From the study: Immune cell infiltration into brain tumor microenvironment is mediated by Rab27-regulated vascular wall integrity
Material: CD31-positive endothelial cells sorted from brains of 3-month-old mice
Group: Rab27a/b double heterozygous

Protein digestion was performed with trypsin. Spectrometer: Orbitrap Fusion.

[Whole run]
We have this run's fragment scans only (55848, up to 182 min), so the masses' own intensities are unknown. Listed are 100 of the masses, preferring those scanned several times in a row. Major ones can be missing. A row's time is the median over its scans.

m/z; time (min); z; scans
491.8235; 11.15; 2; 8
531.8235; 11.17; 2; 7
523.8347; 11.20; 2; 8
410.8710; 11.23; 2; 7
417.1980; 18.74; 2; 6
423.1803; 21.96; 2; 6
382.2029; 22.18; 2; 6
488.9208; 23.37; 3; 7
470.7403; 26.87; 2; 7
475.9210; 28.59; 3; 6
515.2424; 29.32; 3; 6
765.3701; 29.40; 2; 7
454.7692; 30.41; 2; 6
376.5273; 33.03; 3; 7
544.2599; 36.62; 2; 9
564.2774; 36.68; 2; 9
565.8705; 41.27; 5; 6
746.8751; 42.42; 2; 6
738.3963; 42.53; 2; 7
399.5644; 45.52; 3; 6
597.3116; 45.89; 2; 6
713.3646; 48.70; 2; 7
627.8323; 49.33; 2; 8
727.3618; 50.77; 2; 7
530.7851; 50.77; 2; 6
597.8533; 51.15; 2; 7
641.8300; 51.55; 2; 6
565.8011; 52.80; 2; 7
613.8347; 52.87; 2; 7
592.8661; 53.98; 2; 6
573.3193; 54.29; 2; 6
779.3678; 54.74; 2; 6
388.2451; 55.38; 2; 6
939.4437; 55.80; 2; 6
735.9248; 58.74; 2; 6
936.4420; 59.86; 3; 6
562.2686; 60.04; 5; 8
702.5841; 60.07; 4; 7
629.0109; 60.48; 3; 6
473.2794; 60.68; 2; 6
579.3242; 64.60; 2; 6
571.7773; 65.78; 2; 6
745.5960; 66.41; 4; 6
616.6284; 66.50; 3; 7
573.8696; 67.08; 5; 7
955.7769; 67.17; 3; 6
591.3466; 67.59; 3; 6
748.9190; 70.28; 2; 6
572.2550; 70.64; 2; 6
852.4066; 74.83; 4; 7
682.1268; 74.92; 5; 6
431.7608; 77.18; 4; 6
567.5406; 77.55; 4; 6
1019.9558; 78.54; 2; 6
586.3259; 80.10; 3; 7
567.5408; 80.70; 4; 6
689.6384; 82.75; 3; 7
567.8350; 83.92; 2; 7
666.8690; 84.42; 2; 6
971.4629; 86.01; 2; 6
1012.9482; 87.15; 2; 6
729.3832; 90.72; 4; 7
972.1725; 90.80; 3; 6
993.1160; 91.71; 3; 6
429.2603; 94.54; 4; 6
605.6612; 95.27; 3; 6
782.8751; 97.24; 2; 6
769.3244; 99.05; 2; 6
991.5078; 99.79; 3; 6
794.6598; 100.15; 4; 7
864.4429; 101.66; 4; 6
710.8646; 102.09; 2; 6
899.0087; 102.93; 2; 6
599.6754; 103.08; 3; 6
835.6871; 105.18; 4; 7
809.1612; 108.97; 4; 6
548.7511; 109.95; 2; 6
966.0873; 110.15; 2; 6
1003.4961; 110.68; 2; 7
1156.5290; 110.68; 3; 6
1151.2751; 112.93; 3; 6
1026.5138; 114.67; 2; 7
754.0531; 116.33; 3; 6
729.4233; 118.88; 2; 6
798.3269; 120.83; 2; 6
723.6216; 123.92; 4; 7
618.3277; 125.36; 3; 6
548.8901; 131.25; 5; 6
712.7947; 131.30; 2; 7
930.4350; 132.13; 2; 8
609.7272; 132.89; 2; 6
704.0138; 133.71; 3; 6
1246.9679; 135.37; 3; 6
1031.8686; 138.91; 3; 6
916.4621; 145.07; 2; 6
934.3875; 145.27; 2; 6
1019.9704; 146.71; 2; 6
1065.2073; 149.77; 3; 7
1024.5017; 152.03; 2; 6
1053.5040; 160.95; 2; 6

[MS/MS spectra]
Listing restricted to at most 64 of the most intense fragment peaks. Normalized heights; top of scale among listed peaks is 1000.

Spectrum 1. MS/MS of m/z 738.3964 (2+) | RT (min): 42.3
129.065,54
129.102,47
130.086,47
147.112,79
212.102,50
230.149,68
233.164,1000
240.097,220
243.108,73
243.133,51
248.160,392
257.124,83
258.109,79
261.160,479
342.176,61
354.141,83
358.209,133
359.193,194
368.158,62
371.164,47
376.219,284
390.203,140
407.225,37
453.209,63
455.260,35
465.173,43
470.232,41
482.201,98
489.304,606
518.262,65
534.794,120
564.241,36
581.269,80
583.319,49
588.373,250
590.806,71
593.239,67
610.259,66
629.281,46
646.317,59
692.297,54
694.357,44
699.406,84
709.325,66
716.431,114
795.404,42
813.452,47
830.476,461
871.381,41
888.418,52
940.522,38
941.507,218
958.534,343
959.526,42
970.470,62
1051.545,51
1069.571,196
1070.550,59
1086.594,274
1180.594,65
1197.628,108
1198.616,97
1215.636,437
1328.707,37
Interpretation: FLEQQNQVLQTK, confident
From: Keratin, type II cytoskeletal 2 epidermal (KRT2, P35908, Homo sapiens) (or a close relative), a common contaminant
Assigned peaks:
147.112: y1 +K
248.160: y2 +T
376.219: y3 +Q
489.304: y4 +L
588.373: y5 +V
716.431: y6 +Q
830.476: y7 +N
958.534: y8 +Q
1086.594: y9 +Q
1215.636: y10 +E
1328.707: y11 +L
261.160: b2 +FL
390.203: b3 +E
518.262: b4 +Q
646.317: b5 +Q
888.418: b7 +NQ
129.102: y1-H2O
130.086: y1-NH3
230.149: y2-H2O
358.209: y3-H2O
359.193: y3-NH3
699.406: y6-NH3
813.452: y7-NH3
407.225: y7-NH3^2+
940.522: y8-H2O
941.507: y8-NH3
1069.571: y9-NH3
534.794: y9-H2O^2+
1197.628: y10-H2O
1198.616: y10-NH3
970.470: b8-NH3
233.164: a2
240.097: internal EQ-H2O
243.108: internal QN
243.133: internal LE
257.124: internal QQ
258.109: internal EQ
342.176: internal NQV
455.260: internal NQVL

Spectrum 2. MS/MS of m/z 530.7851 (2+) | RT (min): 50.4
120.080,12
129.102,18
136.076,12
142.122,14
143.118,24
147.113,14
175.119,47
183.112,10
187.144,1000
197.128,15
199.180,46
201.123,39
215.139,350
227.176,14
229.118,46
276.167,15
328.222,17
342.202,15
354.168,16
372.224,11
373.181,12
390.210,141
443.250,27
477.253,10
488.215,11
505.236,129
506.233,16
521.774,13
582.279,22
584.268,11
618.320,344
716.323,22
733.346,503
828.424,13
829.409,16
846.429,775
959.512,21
Interpretation: TLLDIDNTR, confident
From: Keratin, type I cytoskeletal 9 (KRT9, P35527, Homo sapiens) (or a close relative), a common contaminant
Assigned peaks:
175.119: y1 +R
276.167: y2 +T
390.210: y3 +N
505.236: y4 +D
618.320: y5 +I
733.346: y6 +D
846.429: y7 +L
959.512: y8 +L
215.139: b2 +TL
328.222: b3 +L
443.250: b4 +D
373.181: y3-NH3
716.323: y6-NH3
828.424: y7-H2O
829.409: y7-NH3
197.128: b2-H2O
187.144: a2
521.774: p-H2O^2+
199.180: internal LL-CO
201.123: internal LD-CO
227.176: internal LL
229.118: internal LD
342.202: internal LLD

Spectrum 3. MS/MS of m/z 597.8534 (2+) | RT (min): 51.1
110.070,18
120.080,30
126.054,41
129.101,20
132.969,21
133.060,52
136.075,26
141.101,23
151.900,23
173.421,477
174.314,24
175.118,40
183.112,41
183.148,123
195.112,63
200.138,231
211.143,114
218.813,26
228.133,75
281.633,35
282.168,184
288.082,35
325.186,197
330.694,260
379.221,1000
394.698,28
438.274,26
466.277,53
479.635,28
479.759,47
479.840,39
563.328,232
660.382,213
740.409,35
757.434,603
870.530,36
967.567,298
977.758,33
Interpretation: NLPLPPPPPPR, confident
From: Heterogeneous nuclear ribonucleoprotein K (Hnrnpk, P61979)
Assigned peaks:
175.118: y1 +R
466.277: y4 +PPP
563.328: y5 +P
282.168: y5^2+
660.382: y6 +P
330.694: y6^2+
757.434: y7 +P
379.221: y7^2+
967.567: y9 +PL
228.133: b2 +NL
325.186: b3 +P
438.274: b4 +L
740.409: y7-NH3
200.138: a2
183.148: internal LP-CO
195.112: internal PP
211.143: internal LP

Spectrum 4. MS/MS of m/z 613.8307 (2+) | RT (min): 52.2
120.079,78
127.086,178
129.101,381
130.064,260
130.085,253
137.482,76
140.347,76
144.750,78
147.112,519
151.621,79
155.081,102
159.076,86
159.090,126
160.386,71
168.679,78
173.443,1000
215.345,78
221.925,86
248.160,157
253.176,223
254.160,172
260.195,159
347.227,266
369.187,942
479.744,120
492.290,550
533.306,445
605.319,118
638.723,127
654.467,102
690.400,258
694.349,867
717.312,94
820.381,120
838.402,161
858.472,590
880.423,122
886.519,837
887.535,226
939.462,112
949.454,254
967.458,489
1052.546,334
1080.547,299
Interpretation: RPDPIDWSLK, confident
From: Glycine amidinotransferase, mitochondrial (Gatm, Q9D964)
Assigned peaks:
147.112: y1 +K
260.195: y2 +L
347.227: y3 +S
533.306: y4 +W
858.472: y7 +PID
254.160: b2 +RP
369.187: b3 +D
694.349: b6 +PID
880.423: b7 +W
967.458: b8 +S
1080.547: b9 +L
129.101: y1-H2O
130.085: y1-NH3
1052.546: y9-H2O
949.454: b8-H2O
939.462: a8
605.319: p-NH3^2+
159.090: imm. W

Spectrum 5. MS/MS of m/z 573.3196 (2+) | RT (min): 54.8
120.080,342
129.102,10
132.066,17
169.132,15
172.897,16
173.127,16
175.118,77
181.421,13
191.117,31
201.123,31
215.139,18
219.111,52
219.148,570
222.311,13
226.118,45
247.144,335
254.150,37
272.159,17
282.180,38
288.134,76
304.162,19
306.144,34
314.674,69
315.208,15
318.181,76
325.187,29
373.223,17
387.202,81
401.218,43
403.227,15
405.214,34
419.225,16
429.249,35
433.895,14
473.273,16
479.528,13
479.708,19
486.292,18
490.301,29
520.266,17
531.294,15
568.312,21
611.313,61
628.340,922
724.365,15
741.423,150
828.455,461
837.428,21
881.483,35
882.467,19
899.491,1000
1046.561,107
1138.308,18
Interpretation: VFASLPQVER, confident
From: WD repeat-containing protein 1 (Wdr1, O88342)
Assigned peaks:
175.118: y1 +R
304.162: y2 +E
403.227: y3 +V
628.340: y5 +PQ
314.674: y5^2+
741.423: y6 +L
828.455: y7 +S
899.491: y8 +A
1046.561: y9 +F
247.144: b2 +VF
318.181: b3 +A
405.214: b4 +S
611.313: y5-NH3
881.483: y8-H2O
882.467: y8-NH3
387.202: b4-H2O
219.148: a2
173.127: internal SL-CO
191.117: internal FA-CO
201.123: internal SL
219.111: internal FA
226.118: internal PQ
254.150: internal ASL-H2O
272.159: internal ASL
288.134: internal FAS-H2O
306.144: internal FAS
325.187: internal PQV
419.225: internal FASL
120.080: imm. F

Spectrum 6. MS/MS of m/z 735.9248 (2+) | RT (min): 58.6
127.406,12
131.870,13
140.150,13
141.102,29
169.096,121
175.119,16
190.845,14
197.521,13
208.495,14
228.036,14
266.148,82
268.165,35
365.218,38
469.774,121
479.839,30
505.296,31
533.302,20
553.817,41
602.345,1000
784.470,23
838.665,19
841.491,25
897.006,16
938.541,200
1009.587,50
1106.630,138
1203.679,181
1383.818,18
Interpretation: PAVPPAPGPGQLTLR, confident
From: Synaptic vesicle membrane protein VAT-1 homolog (Vat1, Q62465)
Assigned peaks:
175.119: y1 +R
784.470: y7
841.491: y8 +G
938.541: y9 +P
469.774: y9^2+
1009.587: y10 +A
505.296: y10^2+
1106.630: y11 +P
553.817: y11^2+
1203.679: y12 +P
602.345: y12^2+
169.096: b2 +PA
268.165: b3 +V
365.218: b4 +P
533.302: b6 +PA
141.102: a2
266.148: internal PPA

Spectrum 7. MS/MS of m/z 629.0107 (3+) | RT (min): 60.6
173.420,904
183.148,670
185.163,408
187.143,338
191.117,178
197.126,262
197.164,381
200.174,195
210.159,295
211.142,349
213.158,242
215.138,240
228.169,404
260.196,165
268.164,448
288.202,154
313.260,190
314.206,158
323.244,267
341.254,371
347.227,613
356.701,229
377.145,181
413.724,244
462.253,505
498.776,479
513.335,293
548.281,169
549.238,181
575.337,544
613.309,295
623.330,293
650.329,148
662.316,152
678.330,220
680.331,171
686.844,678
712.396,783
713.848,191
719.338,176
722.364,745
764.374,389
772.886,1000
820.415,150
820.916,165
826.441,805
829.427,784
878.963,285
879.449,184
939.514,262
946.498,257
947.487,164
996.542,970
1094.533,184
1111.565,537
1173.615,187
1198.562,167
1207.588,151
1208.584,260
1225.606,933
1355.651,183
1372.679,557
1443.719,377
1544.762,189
Interpretation: KVITAFNDGLNHLDSLK, confident
From: Beta-globin (Hbb-bs, A8DUK4)
Assigned peaks:
260.196: y2 +LK
347.227: y3 +S
462.253: y4 +D
575.337: y5 +L
712.396: y6 +H
356.701: y6^2+
826.441: y7 +N
413.724: y7^2+
939.514: y8 +L
996.542: y9 +G
498.776: y9^2+
1111.565: y10 +D
1225.606: y11 +N
613.309: y11^2+
1372.679: y12 +F
686.844: y12^2+
1443.719: y13 +A
722.364: y13^2+
1544.762: y14 +T
772.886: y14^2+
829.427: y15^2+ +I
878.963: y16^2+ +V
228.169: b2 +KV
341.254: b3 +I
513.335: b5 +TA
946.498: b9
1173.615: b11 +LN
1094.533: y10-NH3
1208.584: y11-NH3
1355.651: y12-NH3
678.330: y12-NH3^2+
713.848: y13-NH3^2+
764.374: y14-NH3^2+
820.415: y15-H2O^2+
820.916: y15-NH3^2+
210.159: b2-H2O
211.142: b2-NH3
323.244: b3-H2O
200.174: a2
313.260: a3
623.330: p-NH3^3+
185.163: internal VI-CO
187.143: internal IT-CO
197.126: internal IT-H2O
213.158: internal VI
215.138: internal IT
314.206: internal VIT
377.145: internal FND

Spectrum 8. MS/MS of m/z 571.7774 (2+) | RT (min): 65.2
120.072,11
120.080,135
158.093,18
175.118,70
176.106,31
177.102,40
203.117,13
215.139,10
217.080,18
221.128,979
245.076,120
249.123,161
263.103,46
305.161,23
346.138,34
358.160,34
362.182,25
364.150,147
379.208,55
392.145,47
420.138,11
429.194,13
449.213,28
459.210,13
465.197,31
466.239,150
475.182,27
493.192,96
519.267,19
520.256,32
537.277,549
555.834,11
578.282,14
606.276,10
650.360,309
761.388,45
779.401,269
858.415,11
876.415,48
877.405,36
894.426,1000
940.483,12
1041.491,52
Interpretation: TFDEIASGFR, confident
From: Solute carrier family 2, facilitated glucose transporter member 1 (Slc2a1, P17809)
Assigned peaks:
175.118: y1 +R
379.208: y3 +GF
466.239: y4 +S
537.277: y5 +A
650.360: y6 +I
779.401: y7 +E
894.426: y8 +D
1041.491: y9 +F
249.123: b2 +TF
364.150: b3 +D
493.192: b4 +E
606.276: b5 +I
158.093: y1-NH3
305.161: y2-NH3
362.182: y3-NH3
449.213: y4-NH3
519.267: y5-H2O
761.388: y7-H2O
876.415: y8-H2O
877.405: y8-NH3
346.138: b3-H2O
475.182: b4-H2O
221.128: a2
465.197: a4
578.282: a5
217.080: internal DE-CO
245.076: internal DE
263.103: internal FD
358.160: internal DEI
392.145: internal FDE
429.194: internal DEIA
120.080: imm. F

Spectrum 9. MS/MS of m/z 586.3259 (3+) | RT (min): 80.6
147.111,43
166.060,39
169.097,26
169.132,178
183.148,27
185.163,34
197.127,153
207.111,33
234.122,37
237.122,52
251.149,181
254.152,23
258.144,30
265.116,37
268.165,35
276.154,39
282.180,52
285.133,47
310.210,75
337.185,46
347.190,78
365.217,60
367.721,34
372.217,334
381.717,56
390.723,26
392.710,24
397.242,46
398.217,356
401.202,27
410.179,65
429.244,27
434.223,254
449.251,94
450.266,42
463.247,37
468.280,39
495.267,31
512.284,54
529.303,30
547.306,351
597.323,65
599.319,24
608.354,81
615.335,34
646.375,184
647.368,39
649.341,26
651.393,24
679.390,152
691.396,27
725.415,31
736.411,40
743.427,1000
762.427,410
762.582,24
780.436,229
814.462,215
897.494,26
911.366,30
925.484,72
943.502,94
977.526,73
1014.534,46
Interpretation: IHFPLATYAPVISAEK, confident
From: Tubulin alpha-1A chain (Tuba1a, P68369) (or a close relative)
Assigned peaks:
147.111: y1 +K
276.154: y2 +E
347.190: y3 +A
434.223: y4 +S
547.306: y5 +I
646.375: y6 +V
743.427: y7 +P
372.217: y7^2+
814.462: y8 +A
977.526: y9 +Y
251.149: b2 +IH
398.217: b3 +F
495.267: b4 +P
608.354: b5 +L
679.390: b6 +A
780.436: b7 +T
390.723: b7^2+
943.502: b8 +Y
1014.534: b9 +A
258.144: y2-H2O
725.415: y7-H2O
762.427: b7-H2O
381.717: b7-H2O^2+
925.484: b8-H2O
463.247: b8-H2O^2+
651.393: a6
169.097: internal AP
169.132: internal PV-CO
197.127: internal PV
237.122: internal TY-CO
265.116: internal TY
268.165: internal APV
282.180: internal PLA
285.133: internal HF
310.210: internal PVI
397.242: internal PVIS
401.202: internal ISAE
468.280: internal PVISA
597.323: internal PVISAE

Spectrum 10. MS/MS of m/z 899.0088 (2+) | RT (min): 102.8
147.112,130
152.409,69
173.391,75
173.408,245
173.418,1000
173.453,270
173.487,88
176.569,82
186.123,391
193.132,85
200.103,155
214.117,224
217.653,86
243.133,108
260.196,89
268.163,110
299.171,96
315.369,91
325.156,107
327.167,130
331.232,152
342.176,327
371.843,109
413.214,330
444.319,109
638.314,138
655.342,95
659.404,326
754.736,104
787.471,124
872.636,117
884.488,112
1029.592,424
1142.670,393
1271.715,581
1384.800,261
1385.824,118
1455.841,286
Interpretation: NVQALEIELQSQLALK, confident
From: Keratin, type I cytoskeletal 10 (KRT10, P13645, Homo sapiens) (or a close relative), a common contaminant
Assigned peaks:
147.112: y1 +K
260.196: y2 +L
331.232: y3 +A
444.319: y4 +L
659.404: y6 +SQ
787.471: y7 +Q
1029.592: y9 +EL
1142.670: y10 +I
1271.715: y11 +E
1384.800: y12 +L
1455.841: y13 +A
214.117: b2 +NV
342.176: b3 +Q
413.214: b4 +A
655.342: b6 +LE
325.156: b3-NH3
638.314: b6-NH3
186.123: a2
200.103: internal QA
243.133: internal LE
299.171: internal VQA

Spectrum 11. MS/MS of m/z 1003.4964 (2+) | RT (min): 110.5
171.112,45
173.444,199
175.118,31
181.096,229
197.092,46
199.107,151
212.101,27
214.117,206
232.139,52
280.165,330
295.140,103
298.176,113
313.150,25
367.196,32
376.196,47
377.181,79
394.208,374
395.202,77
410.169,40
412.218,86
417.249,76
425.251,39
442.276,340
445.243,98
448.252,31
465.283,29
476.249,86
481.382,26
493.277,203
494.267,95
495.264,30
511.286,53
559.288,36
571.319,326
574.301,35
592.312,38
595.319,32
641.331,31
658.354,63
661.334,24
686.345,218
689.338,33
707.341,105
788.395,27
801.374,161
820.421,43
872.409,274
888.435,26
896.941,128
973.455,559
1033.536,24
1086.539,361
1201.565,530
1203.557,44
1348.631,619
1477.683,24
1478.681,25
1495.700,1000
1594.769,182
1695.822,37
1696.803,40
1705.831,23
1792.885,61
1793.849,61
Interpretation: VNPTVFFDITADDEPLGR, confident
From: Peptidyl-prolyl cis-trans isomerase A (Ppia, P17742)
Assigned peaks:
175.118: y1 +R
232.139: y2 +G
442.276: y4 +PL
571.319: y5 +E
686.345: y6 +D
801.374: y7 +D
872.409: y8 +A
973.455: y9 +T
1086.539: y10 +I
1201.565: y11 +D
1348.631: y12 +F
1495.700: y13 +F
1594.769: y14 +V
1695.822: y15 +T
1792.885: y16 +P
896.941: y16^2+
214.117: b2 +VN
412.218: b4 +PT
511.286: b5 +V
658.354: b6 +F
1033.536: b9 +FDI
425.251: y4-NH3
1477.683: y13-H2O
1478.681: y13-NH3
197.092: b2-NH3
394.208: b4-H2O
493.277: b5-H2O
641.331: b6-NH3
788.395: b7-NH3
171.112: internal LG
181.096: internal PT-H2O
199.107: internal PT
212.101: internal NP
280.165: internal PTV-H2O
295.140: internal NPT-H2O
298.176: internal PTV
313.150: internal NPT
410.169: internal FFD
445.243: internal PTVF
592.312: internal PTVFF
707.341: internal PTVFFD

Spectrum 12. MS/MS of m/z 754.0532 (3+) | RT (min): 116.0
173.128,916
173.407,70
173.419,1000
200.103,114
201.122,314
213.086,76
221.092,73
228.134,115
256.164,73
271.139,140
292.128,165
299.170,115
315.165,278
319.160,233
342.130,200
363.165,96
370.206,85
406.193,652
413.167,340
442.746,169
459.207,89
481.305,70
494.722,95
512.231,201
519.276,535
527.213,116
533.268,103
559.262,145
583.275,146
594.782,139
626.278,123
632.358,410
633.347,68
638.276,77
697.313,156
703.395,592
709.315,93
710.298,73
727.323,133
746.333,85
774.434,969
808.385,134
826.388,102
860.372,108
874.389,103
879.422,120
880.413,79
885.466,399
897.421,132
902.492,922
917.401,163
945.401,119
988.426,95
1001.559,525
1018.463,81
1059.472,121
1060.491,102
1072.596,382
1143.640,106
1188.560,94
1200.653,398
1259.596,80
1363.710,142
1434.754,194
Interpretation: SINPDEAVAYGAAVQAAILSGDK, confident
From: Heat shock cognate 71 kDa protein (Hspa8, P63017)
Assigned peaks:
319.160: y3 +GDK
406.193: y4 +S
519.276: y5 +L
632.358: y6 +I
703.395: y7 +A
774.434: y8 +A
902.492: y9 +Q
1001.559: y10 +V
1072.596: y11 +A
1143.640: y12 +A
1200.653: y13 +G
1363.710: y14 +Y
1434.754: y15 +A
201.122: b2 +SI
315.165: b3 +N
727.323: b7
826.388: b8 +V
897.421: b9 +A
1060.491: b10 +Y
1188.560: b12 +GA
1259.596: b13 +A
885.466: y9-NH3
442.746: y9-H2O^2+
638.276: b6-H2O
709.315: b7-H2O
710.298: b7-NH3
808.385: b8-H2O
879.422: b9-H2O
173.128: a2
200.103: internal QA
213.086: internal PD
221.092: internal YG
228.134: internal IN
256.164: internal AAI
271.139: internal QAA
292.128: internal AYG
299.170: internal AVQ
342.130: internal PDE
363.165: internal AYGA
370.206: internal AAVQ
413.167: internal PDEA
512.231: internal PDEAV

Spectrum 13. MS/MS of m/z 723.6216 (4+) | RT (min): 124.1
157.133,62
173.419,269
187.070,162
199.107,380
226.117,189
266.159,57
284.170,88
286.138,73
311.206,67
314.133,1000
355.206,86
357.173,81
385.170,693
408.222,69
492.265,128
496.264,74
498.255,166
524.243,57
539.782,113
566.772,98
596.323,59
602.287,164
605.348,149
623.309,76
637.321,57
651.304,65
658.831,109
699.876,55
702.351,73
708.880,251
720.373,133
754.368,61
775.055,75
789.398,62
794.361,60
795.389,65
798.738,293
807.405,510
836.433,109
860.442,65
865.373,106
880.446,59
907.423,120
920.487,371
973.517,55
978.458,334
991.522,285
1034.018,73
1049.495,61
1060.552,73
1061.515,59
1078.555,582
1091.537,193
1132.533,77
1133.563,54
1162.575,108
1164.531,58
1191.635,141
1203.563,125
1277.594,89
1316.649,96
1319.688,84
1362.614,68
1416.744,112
Interpretation: [+27.9949]-VADALANAAGHLDDLPGALSALSDLHAHK, fairly confident
From: a variant or close relative of Hemoglobin subunit alpha (Hba, P01942)
Assigned peaks:
284.170: y2 +HK
355.206: y3 +A
492.265: y4 +H
605.348: y5 +L
720.373: y6 +D
807.405: y7 +S
920.487: y8 +L
991.522: y9 +A
496.264: y9^2+
1078.555: y10 +S
539.782: y10^2+
1191.635: y11 +L
596.323: y11^2+
1319.688: y13 +GA
1416.744: y14 +P
708.880: y14^2+
880.446: y17^2+ +DDL
1034.018: y20^2+ +GHL
775.055: y23^3+ +NAA
798.738: y24^3+ +A
836.433: y25^3+ +L
199.107: b2 +[+27.9949]-VA
314.133: b3 +D
385.170: b4 +A
498.255: b5 +L
754.368: b8 +ANA
1362.614: b14
266.159: y2-H2O
789.398: y7-H2O
973.517: y9-H2O
1060.552: y10-H2O
699.876: y14-H2O^2+
286.138: a3
357.173: a4
187.070: internal AD
226.117: internal PGA

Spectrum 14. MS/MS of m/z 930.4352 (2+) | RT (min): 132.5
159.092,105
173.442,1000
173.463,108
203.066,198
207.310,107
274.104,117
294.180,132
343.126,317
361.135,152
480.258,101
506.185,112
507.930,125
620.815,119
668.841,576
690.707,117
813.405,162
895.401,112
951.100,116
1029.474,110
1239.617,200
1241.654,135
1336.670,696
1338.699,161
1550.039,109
Interpretation: SDASYPPITDWFWFK, confident
From: Basigin (Bsg, P18572)
Assigned peaks:
294.180: y2 +FK
480.258: y3 +W
813.405: y5 +WF
1029.474: y7 +TD
1239.617: y9 +PI
1336.670: y10 +P
668.841: y10^2+
203.066: b2 +SD
274.104: b3 +A
361.135: b4 +S
343.126: b4-H2O
506.185: b5-H2O
159.092: imm. W

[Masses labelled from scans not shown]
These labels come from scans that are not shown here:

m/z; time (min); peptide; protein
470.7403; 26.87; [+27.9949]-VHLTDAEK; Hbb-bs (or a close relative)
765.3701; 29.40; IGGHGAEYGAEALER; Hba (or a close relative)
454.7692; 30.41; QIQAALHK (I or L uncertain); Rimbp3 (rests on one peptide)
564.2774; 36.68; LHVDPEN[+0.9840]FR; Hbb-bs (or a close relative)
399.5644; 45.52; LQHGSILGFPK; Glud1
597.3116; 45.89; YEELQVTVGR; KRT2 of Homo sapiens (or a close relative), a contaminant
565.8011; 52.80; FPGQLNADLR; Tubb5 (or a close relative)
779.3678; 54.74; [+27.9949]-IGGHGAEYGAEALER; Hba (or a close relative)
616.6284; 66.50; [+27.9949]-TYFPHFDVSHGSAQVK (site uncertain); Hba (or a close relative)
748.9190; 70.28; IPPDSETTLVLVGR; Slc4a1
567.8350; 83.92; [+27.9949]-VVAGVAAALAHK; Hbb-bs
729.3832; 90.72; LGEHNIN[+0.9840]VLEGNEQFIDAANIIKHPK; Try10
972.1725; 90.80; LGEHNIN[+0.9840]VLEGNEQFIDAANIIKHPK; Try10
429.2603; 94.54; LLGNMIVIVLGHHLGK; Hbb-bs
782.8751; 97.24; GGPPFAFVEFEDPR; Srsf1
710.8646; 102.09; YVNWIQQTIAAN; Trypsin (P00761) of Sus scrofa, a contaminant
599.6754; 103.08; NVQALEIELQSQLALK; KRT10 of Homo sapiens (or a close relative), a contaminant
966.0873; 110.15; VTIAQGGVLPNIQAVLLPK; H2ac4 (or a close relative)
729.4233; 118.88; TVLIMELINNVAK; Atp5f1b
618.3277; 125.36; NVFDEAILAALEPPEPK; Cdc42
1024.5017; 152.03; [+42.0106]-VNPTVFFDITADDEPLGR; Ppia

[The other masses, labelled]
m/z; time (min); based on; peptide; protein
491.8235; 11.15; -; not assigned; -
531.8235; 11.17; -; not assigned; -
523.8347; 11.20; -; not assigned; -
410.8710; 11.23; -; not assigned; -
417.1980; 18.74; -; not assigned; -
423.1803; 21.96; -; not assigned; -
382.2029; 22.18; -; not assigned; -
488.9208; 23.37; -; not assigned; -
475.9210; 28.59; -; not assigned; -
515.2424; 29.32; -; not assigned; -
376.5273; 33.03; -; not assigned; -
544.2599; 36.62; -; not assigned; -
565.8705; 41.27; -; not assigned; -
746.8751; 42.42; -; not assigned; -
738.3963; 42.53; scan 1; FLEQQNQVLQTK; KRT2 of Homo sapiens (or a close relative), a contaminant
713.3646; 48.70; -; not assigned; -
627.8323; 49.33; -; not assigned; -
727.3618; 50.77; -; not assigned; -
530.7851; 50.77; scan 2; TLLDIDNTR; KRT9 of Homo sapiens (or a close relative), a contaminant
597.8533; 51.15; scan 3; NLPLPPPPPPR; Hnrnpk
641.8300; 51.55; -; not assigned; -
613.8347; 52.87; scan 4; RPDPIDWSLK; Gatm
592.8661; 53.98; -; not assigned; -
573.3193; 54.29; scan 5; VFASLPQVER; Wdr1
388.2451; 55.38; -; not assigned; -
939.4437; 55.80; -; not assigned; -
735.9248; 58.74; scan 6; PAVPPAPGPGQLTLR; Vat1
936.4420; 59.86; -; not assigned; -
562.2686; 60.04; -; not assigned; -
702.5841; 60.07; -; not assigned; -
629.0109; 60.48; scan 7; KVITAFNDGLNHLDSLK; Hbb-bs
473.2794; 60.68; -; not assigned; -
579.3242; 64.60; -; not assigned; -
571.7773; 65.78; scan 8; TFDEIASGFR; Slc2a1
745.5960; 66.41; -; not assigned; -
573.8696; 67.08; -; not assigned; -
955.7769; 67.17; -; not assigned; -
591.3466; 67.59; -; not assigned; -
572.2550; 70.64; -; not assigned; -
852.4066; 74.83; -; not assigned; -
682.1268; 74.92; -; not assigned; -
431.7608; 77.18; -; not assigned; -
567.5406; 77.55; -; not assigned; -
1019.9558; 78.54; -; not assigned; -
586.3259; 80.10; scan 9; IHFPLATYAPVISAEK; Tuba1a (or a close relative)
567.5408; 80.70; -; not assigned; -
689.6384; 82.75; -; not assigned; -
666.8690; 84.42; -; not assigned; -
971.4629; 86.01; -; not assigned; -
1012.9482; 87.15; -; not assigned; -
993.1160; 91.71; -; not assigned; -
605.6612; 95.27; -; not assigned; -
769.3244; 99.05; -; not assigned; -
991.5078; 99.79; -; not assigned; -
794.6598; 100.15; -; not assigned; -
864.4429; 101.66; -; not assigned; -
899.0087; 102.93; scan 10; NVQALEIELQSQLALK; KRT10 of Homo sapiens (or a close relative), a contaminant
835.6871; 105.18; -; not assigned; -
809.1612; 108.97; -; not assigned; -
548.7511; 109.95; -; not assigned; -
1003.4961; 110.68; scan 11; VNPTVFFDITADDEPLGR; Ppia
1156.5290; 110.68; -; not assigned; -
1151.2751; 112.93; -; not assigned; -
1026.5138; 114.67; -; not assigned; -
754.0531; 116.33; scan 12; SINPDEAVAYGAAVQAAILSGDK; Hspa8
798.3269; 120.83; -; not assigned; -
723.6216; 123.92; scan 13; [+27.9949]-VADALANAAGHLDDLPGALSALSDLHAHK; a variant or close relative of Hba
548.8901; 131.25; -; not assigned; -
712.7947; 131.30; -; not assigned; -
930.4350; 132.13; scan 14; SDASYPPITDWFWFK; Bsg
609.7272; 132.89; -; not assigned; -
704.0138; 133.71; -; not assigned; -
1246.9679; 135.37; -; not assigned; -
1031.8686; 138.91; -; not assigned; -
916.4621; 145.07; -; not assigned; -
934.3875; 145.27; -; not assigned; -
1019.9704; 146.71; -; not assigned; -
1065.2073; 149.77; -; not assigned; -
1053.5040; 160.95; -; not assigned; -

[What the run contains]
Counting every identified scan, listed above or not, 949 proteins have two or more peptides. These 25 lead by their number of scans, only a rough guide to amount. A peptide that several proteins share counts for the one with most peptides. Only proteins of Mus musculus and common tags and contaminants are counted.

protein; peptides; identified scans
Beta-globin (Hbb-bs, A8DUK4); 50; 470
Hemoglobin subunit alpha (Hba, P01942); 55; 395
Spectrin alpha chain, non-erythrocytic 1 (Sptan1, P16546); 120; 233
Actin, cytoplasmic 2 (Actg1, P63260); 29; 147
Trypsin (P00761, Sus scrofa), a common contaminant; 14; 147
Keratin, type I cytoskeletal 10 (KRT10, P13645, Homo sapiens), a common contaminant; 38; 137
Keratin, type II cytoskeletal 2 epidermal (KRT2, P35908, Homo sapiens), a common contaminant; 37; 128
Keratin, type II cytoskeletal 1 (KRT1, P04264, Homo sapiens), a common contaminant; 32; 127
Tubulin beta-5 chain (Tubb5, P99024); 26; 92
Vimentin (Vim, P20152); 32; 90
Heat shock cognate 71 kDa protein (Hspa8, P63017); 29; 88
Vinculin (Vcl, Q64727); 47; 86
Alpha-actinin-4 (Actn4, P57780); 43; 79
Spectrin beta chain, non-erythrocytic 1 (Sptbn1, Q62261); 54; 74
Tubulin alpha-1A chain (Tuba1a, P68369) (or a close relative); 21; 71
Heat shock protein HSP 90-beta (Hsp90ab1, P11499); 29; 67
ATP-dependent translocase ABCB1 (Abcb1a, P21447); 35; 64
Protein disulfide-isomerase A3 (Pdia3, P27773); 24; 55
Plectin (Plec, Q9QXS1); 51; 54
Moesin (Msn, P26041); 26; 52
Clathrin heavy chain 1 (Cltc, Q68FD5); 36; 51
Tight junction protein 1 (Tjp1, P39447); 32; 51
Endoplasmic reticulum chaperone BiP (Hspa5, P20029); 23; 51
Annexin A3 (Anxa3, O35639); 23; 51
Talin-1 (Tln1, P26039); 36; 50